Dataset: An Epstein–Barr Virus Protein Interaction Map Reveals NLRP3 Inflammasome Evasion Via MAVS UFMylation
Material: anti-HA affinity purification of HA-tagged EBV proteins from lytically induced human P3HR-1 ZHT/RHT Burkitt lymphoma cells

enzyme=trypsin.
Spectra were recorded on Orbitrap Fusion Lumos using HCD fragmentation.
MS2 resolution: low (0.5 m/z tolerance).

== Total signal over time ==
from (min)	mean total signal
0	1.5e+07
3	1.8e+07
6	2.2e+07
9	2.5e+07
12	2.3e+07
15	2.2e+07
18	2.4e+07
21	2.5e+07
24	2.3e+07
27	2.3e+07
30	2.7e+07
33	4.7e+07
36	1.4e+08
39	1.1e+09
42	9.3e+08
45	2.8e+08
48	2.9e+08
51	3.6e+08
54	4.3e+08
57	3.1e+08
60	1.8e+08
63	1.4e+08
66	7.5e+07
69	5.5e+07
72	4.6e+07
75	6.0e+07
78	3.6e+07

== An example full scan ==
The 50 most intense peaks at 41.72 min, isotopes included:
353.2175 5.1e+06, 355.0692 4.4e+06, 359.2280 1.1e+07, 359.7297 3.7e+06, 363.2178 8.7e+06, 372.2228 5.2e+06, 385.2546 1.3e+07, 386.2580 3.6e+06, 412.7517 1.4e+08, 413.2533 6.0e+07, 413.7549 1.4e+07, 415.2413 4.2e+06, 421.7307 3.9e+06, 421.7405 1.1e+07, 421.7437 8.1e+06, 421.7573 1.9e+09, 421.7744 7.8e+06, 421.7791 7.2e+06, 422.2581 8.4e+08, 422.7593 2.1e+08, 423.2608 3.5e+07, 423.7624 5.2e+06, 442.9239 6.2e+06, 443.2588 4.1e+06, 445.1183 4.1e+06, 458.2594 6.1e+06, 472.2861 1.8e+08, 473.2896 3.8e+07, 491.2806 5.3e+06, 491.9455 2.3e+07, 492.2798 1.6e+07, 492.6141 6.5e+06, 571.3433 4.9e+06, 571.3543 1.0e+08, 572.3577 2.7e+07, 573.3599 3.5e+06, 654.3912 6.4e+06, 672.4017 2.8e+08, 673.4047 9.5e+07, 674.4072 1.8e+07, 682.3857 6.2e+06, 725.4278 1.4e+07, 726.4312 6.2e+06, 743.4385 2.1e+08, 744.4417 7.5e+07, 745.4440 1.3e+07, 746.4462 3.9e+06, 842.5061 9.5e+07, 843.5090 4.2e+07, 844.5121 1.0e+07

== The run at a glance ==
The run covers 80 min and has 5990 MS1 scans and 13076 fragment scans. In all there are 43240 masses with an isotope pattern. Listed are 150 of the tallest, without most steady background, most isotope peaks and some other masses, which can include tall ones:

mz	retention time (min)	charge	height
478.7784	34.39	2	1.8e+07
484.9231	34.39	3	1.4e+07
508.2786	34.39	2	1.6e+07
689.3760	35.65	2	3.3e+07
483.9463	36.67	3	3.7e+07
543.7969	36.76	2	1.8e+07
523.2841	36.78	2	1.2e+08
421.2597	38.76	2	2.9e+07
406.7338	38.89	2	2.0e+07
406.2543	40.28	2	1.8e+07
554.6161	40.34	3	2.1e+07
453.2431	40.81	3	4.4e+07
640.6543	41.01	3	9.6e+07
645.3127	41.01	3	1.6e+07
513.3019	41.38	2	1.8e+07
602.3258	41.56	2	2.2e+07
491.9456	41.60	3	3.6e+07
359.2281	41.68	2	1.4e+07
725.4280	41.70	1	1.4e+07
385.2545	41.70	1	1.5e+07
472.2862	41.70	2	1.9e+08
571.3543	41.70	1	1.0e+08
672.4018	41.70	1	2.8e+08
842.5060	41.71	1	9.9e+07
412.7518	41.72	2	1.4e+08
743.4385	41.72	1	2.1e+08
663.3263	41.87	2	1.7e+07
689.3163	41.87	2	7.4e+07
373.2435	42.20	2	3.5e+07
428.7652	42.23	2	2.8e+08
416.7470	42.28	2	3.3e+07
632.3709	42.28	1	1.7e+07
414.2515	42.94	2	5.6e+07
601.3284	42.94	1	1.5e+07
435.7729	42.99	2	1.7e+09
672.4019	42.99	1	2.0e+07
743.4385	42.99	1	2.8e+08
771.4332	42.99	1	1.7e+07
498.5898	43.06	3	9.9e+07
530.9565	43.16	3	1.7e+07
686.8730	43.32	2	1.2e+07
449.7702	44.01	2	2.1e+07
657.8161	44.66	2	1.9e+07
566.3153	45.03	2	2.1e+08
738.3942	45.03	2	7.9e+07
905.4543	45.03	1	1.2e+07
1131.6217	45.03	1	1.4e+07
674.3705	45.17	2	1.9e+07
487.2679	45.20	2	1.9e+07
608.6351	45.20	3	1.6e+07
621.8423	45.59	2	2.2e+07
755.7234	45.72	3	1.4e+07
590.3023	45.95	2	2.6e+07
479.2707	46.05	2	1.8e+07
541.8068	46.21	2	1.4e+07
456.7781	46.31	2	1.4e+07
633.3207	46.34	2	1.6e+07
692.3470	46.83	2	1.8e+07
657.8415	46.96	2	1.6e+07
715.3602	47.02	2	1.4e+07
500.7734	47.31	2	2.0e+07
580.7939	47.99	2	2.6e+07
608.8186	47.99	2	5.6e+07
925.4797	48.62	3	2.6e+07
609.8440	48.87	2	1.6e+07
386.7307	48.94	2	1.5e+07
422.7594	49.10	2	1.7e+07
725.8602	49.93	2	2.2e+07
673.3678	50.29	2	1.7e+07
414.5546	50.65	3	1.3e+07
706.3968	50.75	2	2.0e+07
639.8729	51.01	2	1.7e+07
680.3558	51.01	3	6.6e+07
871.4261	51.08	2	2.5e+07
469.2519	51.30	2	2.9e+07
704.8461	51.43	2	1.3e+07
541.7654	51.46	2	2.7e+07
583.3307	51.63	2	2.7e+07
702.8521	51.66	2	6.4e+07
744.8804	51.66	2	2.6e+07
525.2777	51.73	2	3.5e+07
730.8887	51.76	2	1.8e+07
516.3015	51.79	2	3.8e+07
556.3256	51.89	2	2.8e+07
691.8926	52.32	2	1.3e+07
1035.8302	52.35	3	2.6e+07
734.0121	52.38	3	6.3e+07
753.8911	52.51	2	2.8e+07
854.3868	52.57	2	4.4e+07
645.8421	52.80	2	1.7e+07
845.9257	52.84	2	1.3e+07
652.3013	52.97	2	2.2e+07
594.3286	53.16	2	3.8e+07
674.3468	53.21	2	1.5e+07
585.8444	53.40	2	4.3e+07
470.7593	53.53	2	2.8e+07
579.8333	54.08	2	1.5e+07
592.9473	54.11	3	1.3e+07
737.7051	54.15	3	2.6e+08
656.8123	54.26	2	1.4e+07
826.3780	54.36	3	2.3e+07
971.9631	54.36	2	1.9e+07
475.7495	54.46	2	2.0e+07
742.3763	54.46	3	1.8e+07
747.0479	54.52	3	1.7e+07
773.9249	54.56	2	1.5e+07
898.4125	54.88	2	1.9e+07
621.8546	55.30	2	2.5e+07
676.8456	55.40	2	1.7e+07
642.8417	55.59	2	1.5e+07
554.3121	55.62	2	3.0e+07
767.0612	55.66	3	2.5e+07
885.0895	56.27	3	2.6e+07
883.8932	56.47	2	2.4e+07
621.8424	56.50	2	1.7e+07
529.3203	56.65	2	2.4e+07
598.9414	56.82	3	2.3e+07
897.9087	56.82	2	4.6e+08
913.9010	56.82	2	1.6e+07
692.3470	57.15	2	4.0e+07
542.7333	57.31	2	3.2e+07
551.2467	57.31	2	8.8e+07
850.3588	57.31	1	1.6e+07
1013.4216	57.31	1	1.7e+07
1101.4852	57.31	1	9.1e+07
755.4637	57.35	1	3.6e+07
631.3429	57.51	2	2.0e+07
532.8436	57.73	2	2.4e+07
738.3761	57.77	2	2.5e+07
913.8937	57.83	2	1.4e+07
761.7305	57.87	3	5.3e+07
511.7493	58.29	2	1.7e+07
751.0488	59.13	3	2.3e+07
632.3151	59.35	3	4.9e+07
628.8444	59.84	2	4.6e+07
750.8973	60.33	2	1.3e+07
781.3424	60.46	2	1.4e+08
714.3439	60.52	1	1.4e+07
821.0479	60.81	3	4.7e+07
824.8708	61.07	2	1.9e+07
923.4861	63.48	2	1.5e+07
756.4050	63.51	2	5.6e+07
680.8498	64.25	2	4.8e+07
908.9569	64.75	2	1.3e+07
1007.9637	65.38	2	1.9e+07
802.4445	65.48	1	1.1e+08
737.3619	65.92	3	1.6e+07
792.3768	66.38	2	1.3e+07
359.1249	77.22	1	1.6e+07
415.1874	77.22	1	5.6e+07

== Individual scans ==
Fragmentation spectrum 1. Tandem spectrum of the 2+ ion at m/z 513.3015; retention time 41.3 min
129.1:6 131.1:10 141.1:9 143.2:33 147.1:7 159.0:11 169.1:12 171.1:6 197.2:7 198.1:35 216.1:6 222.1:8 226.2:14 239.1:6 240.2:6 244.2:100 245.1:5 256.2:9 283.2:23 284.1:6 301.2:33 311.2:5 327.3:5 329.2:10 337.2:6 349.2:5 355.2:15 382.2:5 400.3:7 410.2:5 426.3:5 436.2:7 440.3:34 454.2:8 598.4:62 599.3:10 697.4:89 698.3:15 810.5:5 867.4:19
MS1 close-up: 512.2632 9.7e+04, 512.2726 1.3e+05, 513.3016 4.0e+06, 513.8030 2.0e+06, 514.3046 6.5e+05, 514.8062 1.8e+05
Explained peaks: y1 147.1 | y2 244.2 | y4 440.3 | y5^2 256.2 | y6 598.4 | y7 697.4 | y7^2 349.2 | y8 810.5 | y9 867.4 | b2 159.0 | b3 216.1 | b4 329.2 | y1-H2O 129.1 | y2-H2O 226.2 | b2-H2O 141.1 | b3-H2O 198.1 | b4-H2O 311.2 | b5-H2O 410.2 | a2 131.1 | a4 301.2 | a5 400.3 | y6 13C 599.3 | y7 13C 698.3
Candidates:
#1 GTGIVSAPVPK [99%]

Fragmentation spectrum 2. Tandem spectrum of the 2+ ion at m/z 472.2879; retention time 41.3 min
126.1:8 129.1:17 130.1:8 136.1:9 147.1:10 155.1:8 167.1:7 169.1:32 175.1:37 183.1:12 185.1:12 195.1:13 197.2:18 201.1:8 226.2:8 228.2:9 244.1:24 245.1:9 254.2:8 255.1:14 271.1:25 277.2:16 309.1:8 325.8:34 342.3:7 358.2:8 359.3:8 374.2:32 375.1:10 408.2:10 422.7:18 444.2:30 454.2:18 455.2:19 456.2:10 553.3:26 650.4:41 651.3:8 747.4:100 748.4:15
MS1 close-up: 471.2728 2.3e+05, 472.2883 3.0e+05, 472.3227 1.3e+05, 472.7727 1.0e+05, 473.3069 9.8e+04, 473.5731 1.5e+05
Explained peaks: y1 175.1 | y3 359.3 | y4 456.2 | y5 553.3 | y6 650.4 | y6^2 325.8 | y7 747.4 | y7^2 374.2 | y8^2 422.7 | b2 197.2 | y3-NH3 342.3 | a2 169.1 | y6 13C 651.3 | y7 13C 748.4
Candidates:
#1 VPPPPPIAR [99%]

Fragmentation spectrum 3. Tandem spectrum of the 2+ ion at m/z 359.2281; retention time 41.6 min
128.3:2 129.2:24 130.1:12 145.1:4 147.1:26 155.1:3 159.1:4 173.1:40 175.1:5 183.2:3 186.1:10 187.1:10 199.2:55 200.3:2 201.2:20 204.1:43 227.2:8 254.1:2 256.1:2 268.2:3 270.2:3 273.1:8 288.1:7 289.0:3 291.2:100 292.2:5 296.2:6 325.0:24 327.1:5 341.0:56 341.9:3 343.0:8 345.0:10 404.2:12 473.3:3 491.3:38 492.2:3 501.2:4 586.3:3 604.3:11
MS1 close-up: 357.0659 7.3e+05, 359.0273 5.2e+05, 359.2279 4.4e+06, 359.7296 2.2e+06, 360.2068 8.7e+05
Explained peaks: y1 147.1 | y2 204.1 | y3 291.2 | y4 404.2 | y5 491.3 | y6 604.3 | b2 227.2 | y1-H2O 129.2 | y2-H2O 186.1 | y3-H2O 273.1 | y5-H2O 473.3 | y6-H2O 586.3 | b3-H2O 296.2 | a2 199.2 | y5 13C 492.2
Candidates:
#1 LLSISGK [50%]
#2 LLSLSGK [50%]
I/L variants: identical fragment masses.

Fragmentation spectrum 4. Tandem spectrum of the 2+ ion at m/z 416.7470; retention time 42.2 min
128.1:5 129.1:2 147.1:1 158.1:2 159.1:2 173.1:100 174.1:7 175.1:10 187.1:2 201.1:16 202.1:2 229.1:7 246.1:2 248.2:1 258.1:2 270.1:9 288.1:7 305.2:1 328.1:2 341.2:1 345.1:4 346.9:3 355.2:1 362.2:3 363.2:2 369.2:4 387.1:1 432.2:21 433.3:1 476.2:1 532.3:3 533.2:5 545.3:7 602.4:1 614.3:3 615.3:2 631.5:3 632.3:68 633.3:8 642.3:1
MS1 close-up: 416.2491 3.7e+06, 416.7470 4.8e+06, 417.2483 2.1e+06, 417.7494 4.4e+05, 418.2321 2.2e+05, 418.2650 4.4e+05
Explained peaks: y1 175.1 | y2 246.1 | y3 345.1 | y4 432.2 | y5 545.3 | y6 632.3 | b2 201.1 | b3 288.1 | y1-NH3 158.1 | y2-NH3 229.1 | y3-NH3 328.1 | y6-H2O 614.3 | b3-H2O 270.1 | a2 173.1 | y4 13C 433.3 | y6 13C 633.3
Candidates:
#1 SISISVAR [99%]

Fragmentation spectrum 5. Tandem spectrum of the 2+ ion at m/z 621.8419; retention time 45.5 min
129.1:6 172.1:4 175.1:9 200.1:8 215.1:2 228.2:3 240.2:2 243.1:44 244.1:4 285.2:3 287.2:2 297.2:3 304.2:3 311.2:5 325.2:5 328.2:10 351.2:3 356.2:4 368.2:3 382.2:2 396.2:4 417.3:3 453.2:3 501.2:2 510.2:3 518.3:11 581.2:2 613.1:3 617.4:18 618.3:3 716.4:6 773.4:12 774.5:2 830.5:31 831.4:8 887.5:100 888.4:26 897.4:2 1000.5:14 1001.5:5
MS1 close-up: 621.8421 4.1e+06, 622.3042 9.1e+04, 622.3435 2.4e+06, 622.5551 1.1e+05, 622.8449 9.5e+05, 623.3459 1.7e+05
Explained peaks: y1 175.1 | y2 304.2 | y3 417.3 | y4 518.3 | y5 617.4 | y6 716.4 | y7 773.4 | y8 830.5 | y9 887.5 | y10 1000.5 | b2 129.1 | b3 243.1 | b4 356.2 | y2-NH3 287.2 | b5-NH3 396.2 | b6-NH3 453.2 | b7-NH3 510.2 | a3 215.1 | a4 328.2 | y5 13C 618.3 | y7 13C 774.5 | y8 13C 831.4 | y9 13C 888.4 | y10 13C 1001.5
Candidates:
#1 AGNLGGGVVTIER [99%]

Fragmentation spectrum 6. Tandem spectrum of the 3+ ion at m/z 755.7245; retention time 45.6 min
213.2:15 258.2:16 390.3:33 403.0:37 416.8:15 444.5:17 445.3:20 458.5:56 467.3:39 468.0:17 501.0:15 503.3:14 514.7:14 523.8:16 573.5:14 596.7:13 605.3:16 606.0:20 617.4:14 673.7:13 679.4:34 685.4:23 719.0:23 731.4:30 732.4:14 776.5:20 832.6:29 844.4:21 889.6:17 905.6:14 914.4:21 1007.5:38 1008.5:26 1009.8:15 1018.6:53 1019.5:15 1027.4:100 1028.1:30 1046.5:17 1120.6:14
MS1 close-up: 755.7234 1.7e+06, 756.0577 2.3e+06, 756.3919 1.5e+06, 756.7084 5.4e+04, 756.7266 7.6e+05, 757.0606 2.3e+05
Explained peaks: y3 390.3 | y4 503.3 | y5 617.4 | y6 731.4 | y7 844.4 | y8 1007.5 | y9 1120.6 | y15^2 914.4 | y17^2 1027.4 | b2 213.2 | b10^2 573.5 | y2-H2O 258.2 | b7-NH3 or y13-H2O^2 776.5 | y6 13C 732.4 | y8 13C 1008.5
Candidates:
#1 [Acetyl]-AVPETRPNHTIYINNLNEK [99%]

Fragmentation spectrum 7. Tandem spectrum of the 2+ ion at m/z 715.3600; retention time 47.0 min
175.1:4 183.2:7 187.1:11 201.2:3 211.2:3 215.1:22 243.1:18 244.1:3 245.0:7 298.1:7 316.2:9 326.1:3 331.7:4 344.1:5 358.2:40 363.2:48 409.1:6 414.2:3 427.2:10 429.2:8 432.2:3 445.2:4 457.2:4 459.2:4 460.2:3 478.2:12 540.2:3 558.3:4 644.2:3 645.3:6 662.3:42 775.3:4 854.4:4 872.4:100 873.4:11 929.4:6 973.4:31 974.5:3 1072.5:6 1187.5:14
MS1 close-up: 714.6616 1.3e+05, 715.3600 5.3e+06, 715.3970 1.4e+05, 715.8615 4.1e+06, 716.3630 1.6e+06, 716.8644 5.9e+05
Explained peaks: y1 175.1 | y3 363.2 | y4 478.2 | y6 662.3 | y6^2 331.7 | y7 775.3 | y8 872.4 | y9 973.4 | y10 1072.5 | y11 1187.5 | b2 243.1 | b3 358.2 | b4 457.2 | b5 558.3 | y6-H2O 644.2 | y6-NH3 645.3 | y8-H2O 854.4 | b5-H2O 540.2 | a2 215.1 | a4 429.2 | y8 13C 873.4 | y9 13C 974.5
Candidates:
#1 IEDVTPIPSDSTR [99%]

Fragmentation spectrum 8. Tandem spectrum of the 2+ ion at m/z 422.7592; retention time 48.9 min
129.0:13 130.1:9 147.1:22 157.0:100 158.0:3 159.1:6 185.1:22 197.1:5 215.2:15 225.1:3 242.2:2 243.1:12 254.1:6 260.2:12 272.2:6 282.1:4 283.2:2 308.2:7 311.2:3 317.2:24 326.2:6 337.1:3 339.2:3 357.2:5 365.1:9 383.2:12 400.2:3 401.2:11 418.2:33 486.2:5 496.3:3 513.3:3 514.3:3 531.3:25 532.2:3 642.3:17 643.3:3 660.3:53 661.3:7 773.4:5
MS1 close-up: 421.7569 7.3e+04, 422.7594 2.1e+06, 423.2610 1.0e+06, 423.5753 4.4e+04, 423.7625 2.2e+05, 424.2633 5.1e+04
Explained peaks: y1 147.1 | y2 260.2 | y3 317.2 | y4 418.2 | y5 531.3 | y6 660.3 | y7 773.4 | b2 185.1 | y1-H2O 129.0 | y2-H2O 242.2 | y2-NH3 243.1 | y4-H2O 400.2 | y4-NH3 401.2 | y5-H2O 513.3 | y5-NH3 514.3 | y6-H2O 642.3 | a2 157.0 | y5 13C 532.2 | y6 13C 661.3
Candidates:
#1 ALELTGLK [99%]

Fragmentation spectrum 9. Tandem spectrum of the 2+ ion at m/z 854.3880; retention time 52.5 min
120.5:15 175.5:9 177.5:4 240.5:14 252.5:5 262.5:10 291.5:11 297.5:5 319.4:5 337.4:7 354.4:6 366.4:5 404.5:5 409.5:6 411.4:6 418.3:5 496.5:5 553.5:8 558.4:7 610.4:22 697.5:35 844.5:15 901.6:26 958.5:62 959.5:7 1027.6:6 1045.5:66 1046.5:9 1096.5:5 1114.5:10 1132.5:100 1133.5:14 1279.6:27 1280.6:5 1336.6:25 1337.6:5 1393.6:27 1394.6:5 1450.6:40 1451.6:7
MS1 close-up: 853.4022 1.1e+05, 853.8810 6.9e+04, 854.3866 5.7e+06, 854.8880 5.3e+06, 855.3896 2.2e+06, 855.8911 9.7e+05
Explained peaks: y1 175.5 | y2 262.5 | y3 409.5 | y4 496.5 | y5 553.5 | y6 610.4 | y7 697.5 | y8 844.5 | y9 901.6 | y10 958.5 | y11 1045.5 | y12 1132.5 | y13 1279.6 | y14 1336.6 | y15 1393.6 | y16 1450.6 | y11-H2O 1027.6 | y12-H2O 1114.5 | b5-H2O 354.4 | b6-H2O 411.4 | b7-H2O 558.4 | y10 13C 959.5 | y11 13C 1046.5 | y12 13C 1133.5 | y13 13C 1280.6 | y14 13C 1337.6 | y15 13C 1394.6 | y16 13C 1451.6
Candidates:
#1 GSLGGGFSSGGFSGGSFSR [99%]

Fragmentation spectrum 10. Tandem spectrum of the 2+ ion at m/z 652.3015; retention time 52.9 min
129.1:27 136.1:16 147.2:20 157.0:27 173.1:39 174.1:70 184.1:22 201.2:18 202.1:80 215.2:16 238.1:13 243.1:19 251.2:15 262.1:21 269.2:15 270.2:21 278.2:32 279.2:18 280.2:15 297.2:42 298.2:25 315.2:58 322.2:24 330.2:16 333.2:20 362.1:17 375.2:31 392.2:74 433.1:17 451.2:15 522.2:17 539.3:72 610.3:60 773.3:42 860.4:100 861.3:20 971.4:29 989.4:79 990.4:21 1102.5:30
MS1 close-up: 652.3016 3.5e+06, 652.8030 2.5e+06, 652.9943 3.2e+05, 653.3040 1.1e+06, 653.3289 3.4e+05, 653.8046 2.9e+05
Explained peaks: y1 147.2 | y2 278.2 | y3 392.2 | y4 539.3 | y5 610.3 | y6 773.3 | y7 860.4 | y8 989.4 | y9 1102.5 | b2 202.1 | b3 315.2 | y1-H2O 129.1 | y3-NH3 375.2 | y4-NH3 522.2 | y8-H2O 971.4 | b2-H2O 184.1 | b3-H2O 297.2 | a2 174.1 | imm(Y) 136.1 | y7 13C 861.3 | y8 13C 990.4
Candidates:
#1 NSLESYAFNMK [99%]

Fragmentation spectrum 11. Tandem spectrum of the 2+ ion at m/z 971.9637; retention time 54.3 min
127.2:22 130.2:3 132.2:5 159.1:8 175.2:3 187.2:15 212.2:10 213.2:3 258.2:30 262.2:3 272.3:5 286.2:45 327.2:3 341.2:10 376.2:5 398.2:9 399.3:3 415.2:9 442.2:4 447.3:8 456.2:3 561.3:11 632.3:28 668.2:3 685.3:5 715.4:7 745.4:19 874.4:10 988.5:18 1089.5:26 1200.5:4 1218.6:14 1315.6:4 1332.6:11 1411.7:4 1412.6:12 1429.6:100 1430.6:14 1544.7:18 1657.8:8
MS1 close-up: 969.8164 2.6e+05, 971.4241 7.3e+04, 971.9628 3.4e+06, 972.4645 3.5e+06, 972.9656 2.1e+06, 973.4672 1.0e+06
Explained peaks: y1 175.2 | y2 262.2 | y3 376.2 | y4 447.3 | y5 561.3 | y6 632.3 | y7 745.4 | y8 874.4 | y9 988.5 | y10 1089.5 | y11 1218.6 | y12 1332.6 | y13 1429.6 | y13^2 715.4 | y14 1544.7 | y15 1657.8 | b2 286.2 | y11-H2O 1200.5 | y12-NH3 1315.6 | y13-H2O 1411.7 | y13-NH3 1412.6 | a2 258.2 | imm(W) 159.1 | y13 13C 1430.6
Candidates:
#1 VWLDPNETNEIANANSR [99%]

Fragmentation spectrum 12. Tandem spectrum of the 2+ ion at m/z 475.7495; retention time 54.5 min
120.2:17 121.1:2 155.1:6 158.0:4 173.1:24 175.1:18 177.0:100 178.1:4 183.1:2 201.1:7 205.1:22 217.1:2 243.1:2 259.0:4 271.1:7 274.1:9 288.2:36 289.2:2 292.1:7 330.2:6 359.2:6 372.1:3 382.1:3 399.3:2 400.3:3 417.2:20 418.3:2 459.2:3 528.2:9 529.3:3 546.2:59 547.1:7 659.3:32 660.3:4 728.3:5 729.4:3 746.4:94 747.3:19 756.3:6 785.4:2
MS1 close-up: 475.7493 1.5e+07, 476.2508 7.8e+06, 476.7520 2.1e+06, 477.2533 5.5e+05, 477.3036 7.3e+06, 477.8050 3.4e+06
Explained peaks: y1 175.1 | y2 288.2 | y3 417.2 | y4 546.2 | y5 659.3 | y5^2 330.2 | y6 746.4 | b2 205.1 | b3 292.1 | y1-NH3 158.0 | y2-NH3 271.1 | y3-H2O 399.3 | y3-NH3 400.3 | y4-H2O 528.2 | y6-H2O 728.3 | b3-H2O 274.1 | a2 177.0 | imm(F) 120.2 | y3 13C 418.3 | y4 13C 547.1 | y5 13C 660.3 | y6 13C 747.3
Candidates:
#1 GFSLEELR [99%]

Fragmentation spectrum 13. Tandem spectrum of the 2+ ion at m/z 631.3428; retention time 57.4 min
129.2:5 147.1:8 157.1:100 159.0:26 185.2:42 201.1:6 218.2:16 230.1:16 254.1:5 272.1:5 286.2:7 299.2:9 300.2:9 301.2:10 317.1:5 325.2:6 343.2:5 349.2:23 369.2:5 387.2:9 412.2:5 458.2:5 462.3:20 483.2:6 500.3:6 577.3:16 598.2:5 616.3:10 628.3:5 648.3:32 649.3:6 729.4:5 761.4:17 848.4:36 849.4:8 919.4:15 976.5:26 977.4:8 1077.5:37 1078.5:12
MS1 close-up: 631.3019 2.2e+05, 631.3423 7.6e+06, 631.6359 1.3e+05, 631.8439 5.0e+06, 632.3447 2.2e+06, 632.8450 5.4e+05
Explained peaks: y1 147.1 | y2 218.2 | y3 349.2 | y4 462.3 | y5 577.3 | y6 648.3 | y7 761.4 | y8 848.4 | y9 919.4 | y10 976.5 | y11 1077.5 | b2 185.2 | b3 286.2 | b4 343.2 | y1-H2O 129.2 | y2-NH3 201.1 | b4-H2O 325.2 | b6-H2O 483.2 | a2 157.1 | y6 13C 649.3 | y8 13C 849.4 | y10 13C 977.4 | y11 13C 1078.5
Candidates:
#1 AITGASLADIMAK [99%]

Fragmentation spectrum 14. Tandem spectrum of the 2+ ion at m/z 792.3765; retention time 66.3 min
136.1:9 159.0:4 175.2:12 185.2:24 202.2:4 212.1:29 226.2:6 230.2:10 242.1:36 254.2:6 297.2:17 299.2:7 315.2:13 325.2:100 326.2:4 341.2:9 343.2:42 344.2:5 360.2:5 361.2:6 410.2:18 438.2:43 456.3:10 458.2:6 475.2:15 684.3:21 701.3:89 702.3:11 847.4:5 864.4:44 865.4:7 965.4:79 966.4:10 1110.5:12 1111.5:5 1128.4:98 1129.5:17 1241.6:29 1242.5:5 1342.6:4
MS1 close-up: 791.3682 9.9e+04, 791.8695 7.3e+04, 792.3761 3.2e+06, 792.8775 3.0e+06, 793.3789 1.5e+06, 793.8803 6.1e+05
Explained peaks: y1 175.2 | y2 361.2 | y3 475.2 | y5 701.3 | y6 864.4 | y7 965.4 | y8 1128.4 | y9 1241.6 | y10 1342.6 | b2 185.2 | b3 242.1 | b4 343.2 | b5 456.3 | y3-NH3 458.2 | y5-NH3 684.3 | y6-NH3 847.4 | y8-H2O 1110.5 | b4-H2O 325.2 | b5-H2O 438.2 | a4 315.2 | imm(Y) 136.1 | imm(W) 159.0 | y7 13C 966.4 | y8 13C 1129.5 | y9 13C 1242.5
Candidates:
#1 [Acetyl]-AAGTLYTYPENWR [99%]

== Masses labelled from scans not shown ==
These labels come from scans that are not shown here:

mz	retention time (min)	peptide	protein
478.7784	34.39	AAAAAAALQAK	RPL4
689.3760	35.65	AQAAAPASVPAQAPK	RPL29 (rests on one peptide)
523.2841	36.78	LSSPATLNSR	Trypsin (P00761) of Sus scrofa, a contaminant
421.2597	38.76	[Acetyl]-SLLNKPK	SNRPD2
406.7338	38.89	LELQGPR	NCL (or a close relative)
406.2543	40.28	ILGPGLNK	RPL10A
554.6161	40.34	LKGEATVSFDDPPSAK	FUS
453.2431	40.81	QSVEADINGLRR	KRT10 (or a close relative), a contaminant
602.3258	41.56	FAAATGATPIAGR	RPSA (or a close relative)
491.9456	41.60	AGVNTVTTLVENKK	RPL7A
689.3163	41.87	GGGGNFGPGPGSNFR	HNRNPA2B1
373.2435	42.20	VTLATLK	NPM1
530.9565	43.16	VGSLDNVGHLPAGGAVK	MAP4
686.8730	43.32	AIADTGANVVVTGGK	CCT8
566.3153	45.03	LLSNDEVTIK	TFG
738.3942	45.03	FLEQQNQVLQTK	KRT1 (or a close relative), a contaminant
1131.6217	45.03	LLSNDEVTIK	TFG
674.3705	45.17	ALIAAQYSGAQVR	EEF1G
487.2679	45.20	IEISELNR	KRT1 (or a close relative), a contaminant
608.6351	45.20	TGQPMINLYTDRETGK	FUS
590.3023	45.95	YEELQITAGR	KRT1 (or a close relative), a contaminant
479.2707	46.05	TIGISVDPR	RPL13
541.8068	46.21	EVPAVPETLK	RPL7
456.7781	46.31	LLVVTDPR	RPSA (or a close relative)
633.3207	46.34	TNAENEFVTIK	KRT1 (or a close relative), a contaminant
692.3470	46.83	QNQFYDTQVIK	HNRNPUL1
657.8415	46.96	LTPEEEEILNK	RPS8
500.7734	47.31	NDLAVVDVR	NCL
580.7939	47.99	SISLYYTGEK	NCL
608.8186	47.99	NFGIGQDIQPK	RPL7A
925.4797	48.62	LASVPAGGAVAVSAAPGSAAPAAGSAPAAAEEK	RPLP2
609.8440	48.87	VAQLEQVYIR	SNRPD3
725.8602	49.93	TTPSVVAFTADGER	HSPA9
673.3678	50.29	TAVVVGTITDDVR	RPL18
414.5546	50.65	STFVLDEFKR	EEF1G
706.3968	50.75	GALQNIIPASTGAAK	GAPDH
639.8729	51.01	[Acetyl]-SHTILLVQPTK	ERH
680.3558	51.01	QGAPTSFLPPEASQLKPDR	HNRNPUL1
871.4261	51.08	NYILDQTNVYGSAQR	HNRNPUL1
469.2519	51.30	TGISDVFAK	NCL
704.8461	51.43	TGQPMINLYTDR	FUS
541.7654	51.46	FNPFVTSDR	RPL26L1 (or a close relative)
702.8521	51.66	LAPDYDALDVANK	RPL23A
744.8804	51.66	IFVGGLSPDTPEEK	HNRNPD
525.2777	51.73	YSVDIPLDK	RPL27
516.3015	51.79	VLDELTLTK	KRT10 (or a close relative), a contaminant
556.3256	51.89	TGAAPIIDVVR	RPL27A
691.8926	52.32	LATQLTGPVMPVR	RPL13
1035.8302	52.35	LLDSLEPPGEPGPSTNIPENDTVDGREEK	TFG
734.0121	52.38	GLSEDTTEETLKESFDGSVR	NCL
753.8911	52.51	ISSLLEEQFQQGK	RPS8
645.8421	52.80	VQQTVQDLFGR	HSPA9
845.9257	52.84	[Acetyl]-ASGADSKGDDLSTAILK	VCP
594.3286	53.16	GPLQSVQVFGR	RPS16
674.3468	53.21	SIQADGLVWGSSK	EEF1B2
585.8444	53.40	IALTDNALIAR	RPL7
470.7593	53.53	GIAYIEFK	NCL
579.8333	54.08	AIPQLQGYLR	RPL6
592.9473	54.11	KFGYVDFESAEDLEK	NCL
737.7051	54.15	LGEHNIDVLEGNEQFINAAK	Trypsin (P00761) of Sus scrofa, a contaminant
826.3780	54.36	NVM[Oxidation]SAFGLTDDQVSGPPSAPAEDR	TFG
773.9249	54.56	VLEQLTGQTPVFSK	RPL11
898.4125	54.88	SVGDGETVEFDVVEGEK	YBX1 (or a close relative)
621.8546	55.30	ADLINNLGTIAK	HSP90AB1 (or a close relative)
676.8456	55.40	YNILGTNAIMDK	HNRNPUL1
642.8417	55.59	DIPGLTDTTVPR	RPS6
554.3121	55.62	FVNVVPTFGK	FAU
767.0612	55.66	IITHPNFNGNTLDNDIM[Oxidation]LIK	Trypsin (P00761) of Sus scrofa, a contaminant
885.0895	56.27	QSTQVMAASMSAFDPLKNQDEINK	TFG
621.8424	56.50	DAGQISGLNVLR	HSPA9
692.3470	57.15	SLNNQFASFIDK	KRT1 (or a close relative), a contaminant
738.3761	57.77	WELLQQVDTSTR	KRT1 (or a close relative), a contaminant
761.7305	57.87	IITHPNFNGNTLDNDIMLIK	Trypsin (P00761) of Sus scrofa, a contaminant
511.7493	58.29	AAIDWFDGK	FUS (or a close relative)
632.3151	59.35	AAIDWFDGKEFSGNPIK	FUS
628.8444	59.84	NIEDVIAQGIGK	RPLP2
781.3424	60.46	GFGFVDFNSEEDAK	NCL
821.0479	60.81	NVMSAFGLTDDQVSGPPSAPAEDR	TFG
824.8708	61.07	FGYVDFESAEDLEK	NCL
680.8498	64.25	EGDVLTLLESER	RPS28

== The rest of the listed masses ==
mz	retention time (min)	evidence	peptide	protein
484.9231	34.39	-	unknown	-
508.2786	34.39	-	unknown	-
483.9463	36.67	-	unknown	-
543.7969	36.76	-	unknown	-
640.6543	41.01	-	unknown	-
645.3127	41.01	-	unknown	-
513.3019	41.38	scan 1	GTGIVSAPVPK	RPS2
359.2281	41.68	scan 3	LLSISGK (I or L uncertain)	IARS1 (or a close relative)
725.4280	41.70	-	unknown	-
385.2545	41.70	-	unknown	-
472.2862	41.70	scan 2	VPPPPPIAR	HNRNPC
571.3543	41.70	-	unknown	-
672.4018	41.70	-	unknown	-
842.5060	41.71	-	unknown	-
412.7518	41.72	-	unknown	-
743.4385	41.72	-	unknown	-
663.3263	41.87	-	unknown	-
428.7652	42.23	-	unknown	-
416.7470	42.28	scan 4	SISISVAR	KRT1 (or a close relative), a contaminant
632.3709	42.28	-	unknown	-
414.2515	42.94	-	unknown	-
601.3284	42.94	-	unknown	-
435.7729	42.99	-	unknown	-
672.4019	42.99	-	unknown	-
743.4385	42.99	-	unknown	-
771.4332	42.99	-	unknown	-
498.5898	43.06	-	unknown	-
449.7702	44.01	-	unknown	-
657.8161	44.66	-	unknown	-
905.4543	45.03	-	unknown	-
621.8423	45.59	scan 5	AGNLGGGVVTIER	RPL22
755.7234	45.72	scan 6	[Acetyl]-AVPETRPNHTIYINNLNEK	SNRPA
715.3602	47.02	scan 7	IEDVTPIPSDSTR	RPS14
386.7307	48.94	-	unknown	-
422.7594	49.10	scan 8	ALELTGLK	NCL
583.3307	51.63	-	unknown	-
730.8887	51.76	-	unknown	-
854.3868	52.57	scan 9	GSLGGGFSSGGFSGGSFSR	KRT10 (or a close relative), a contaminant
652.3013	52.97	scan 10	NSLESYAFNMK	HSPA8
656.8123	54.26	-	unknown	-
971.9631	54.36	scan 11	VWLDPNETNEIANANSR	RPL19
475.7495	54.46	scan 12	GFSLEELR	RPL13
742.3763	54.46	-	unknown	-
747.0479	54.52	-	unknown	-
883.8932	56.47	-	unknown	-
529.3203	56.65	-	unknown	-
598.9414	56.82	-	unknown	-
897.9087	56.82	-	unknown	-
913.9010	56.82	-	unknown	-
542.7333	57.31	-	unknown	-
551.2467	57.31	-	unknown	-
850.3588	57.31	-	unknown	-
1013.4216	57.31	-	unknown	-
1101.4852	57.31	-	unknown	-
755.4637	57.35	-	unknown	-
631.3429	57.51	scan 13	AITGASLADIMAK	RPL24
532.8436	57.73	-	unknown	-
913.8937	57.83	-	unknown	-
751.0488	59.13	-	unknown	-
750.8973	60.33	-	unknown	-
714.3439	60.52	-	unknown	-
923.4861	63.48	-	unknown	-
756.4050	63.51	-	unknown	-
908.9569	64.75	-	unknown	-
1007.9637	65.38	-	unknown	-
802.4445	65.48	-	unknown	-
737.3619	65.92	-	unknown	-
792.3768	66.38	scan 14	[Acetyl]-AAGTLYTYPENWR	EEF1G
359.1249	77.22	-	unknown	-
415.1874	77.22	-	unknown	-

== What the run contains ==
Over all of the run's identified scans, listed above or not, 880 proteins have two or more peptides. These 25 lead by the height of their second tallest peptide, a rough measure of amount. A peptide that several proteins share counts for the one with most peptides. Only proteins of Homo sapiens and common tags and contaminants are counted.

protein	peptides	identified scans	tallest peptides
Trypsin (P00761, Sus scrofa), a common contaminant	6	36	1.9e+09 2.6e+08 1.2e+08
Nucleolin (NCL, P19338)	34	64	1.4e+08 6.3e+07 2.9e+07
Protein TFG (TFG, Q92734)	21	106	2.1e+08 4.7e+07 2.6e+07
Keratin, type I cytoskeletal 10 (KRT10, P13645), a common contaminant	30	65	4.4e+07 4.4e+07 3.8e+07
Keratin, type II cytoskeletal 1 (KRT1, P04264), a common contaminant	29	47	7.9e+07 4.0e+07 4.0e+07
Large ribosomal subunit protein eL8 (RPL7A, P62424)	11	25	5.6e+07 3.6e+07 1.1e+07
Heat shock cognate 71 kDa protein (HSPA8, P11142)	28	71	4.2e+07 3.3e+07 2.8e+07
Heterogeneous nuclear ribonucleoproteins A2/B1 (HNRNPA2B1, P22626)	18	42	7.4e+07 2.9e+07 2.3e+07
Large ribosomal subunit protein P2 (RPLP2, P05387)	11	24	4.6e+07 2.6e+07 1.3e+07
Heterogeneous nuclear ribonucleoprotein U-like protein 1 (HNRNPUL1, Q9BUJ2)	22	63	6.6e+07 2.5e+07 1.8e+07
Heat shock protein HSP 90-beta (HSP90AB1, P08238)	24	34	2.6e+07 2.5e+07 9.3e+06
RNA-binding protein FUS (FUS, P35637)	16	51	4.9e+07 2.1e+07 1.7e+07
Elongation factor 1-alpha 1 (EEF1A1, P68104) (or a close relative)	7	11	2.1e+07 2.0e+07 9.4e+06
Large ribosomal subunit protein eL13 (RPL13, P26373)	6	13	2.0e+07 1.8e+07 1.3e+07
Stress-70 protein, mitochondrial (HSPA9, P38646)	20	36	2.2e+07 1.7e+07 1.7e+07
Large ribosomal subunit protein eL6 (RPL6, Q02878)	14	22	3.9e+07 1.7e+07 1.5e+07
Large ribosomal subunit protein eL18 (RPL18, Q07020)	5	17	2.9e+07 1.7e+07 5.5e+06
Small ribosomal subunit protein eS8 (RPS8, P62241)	8	12	2.8e+07 1.6e+07 1.1e+07
Large ribosomal subunit protein uL30 (RPL7, P18124)	13	27	4.3e+07 1.4e+07 1.1e+07
Small ribosomal subunit protein uS2 (RPSA, P08865)	13	24	2.2e+07 1.4e+07 1.1e+07
Elongation factor 1-gamma (EEF1G, P26641)	13	22	1.9e+07 1.3e+07 1.3e+07
Actin, cytoplasmic 2 (ACTG1, P63261) (or a close relative)	14	29	1.6e+07 1.2e+07 6.3e+06
Small ribosomal subunit protein uS11 (RPS14, P62263)	8	11	1.4e+07 1.2e+07 7.6e+06
Clathrin heavy chain 1 (CLTC, Q00610)	37	51	1.2e+07 1.1e+07 4.6e+06
Y-box-binding protein 1 (YBX1, P67809)	9	24	1.9e+07 1.1e+07 3.4e+06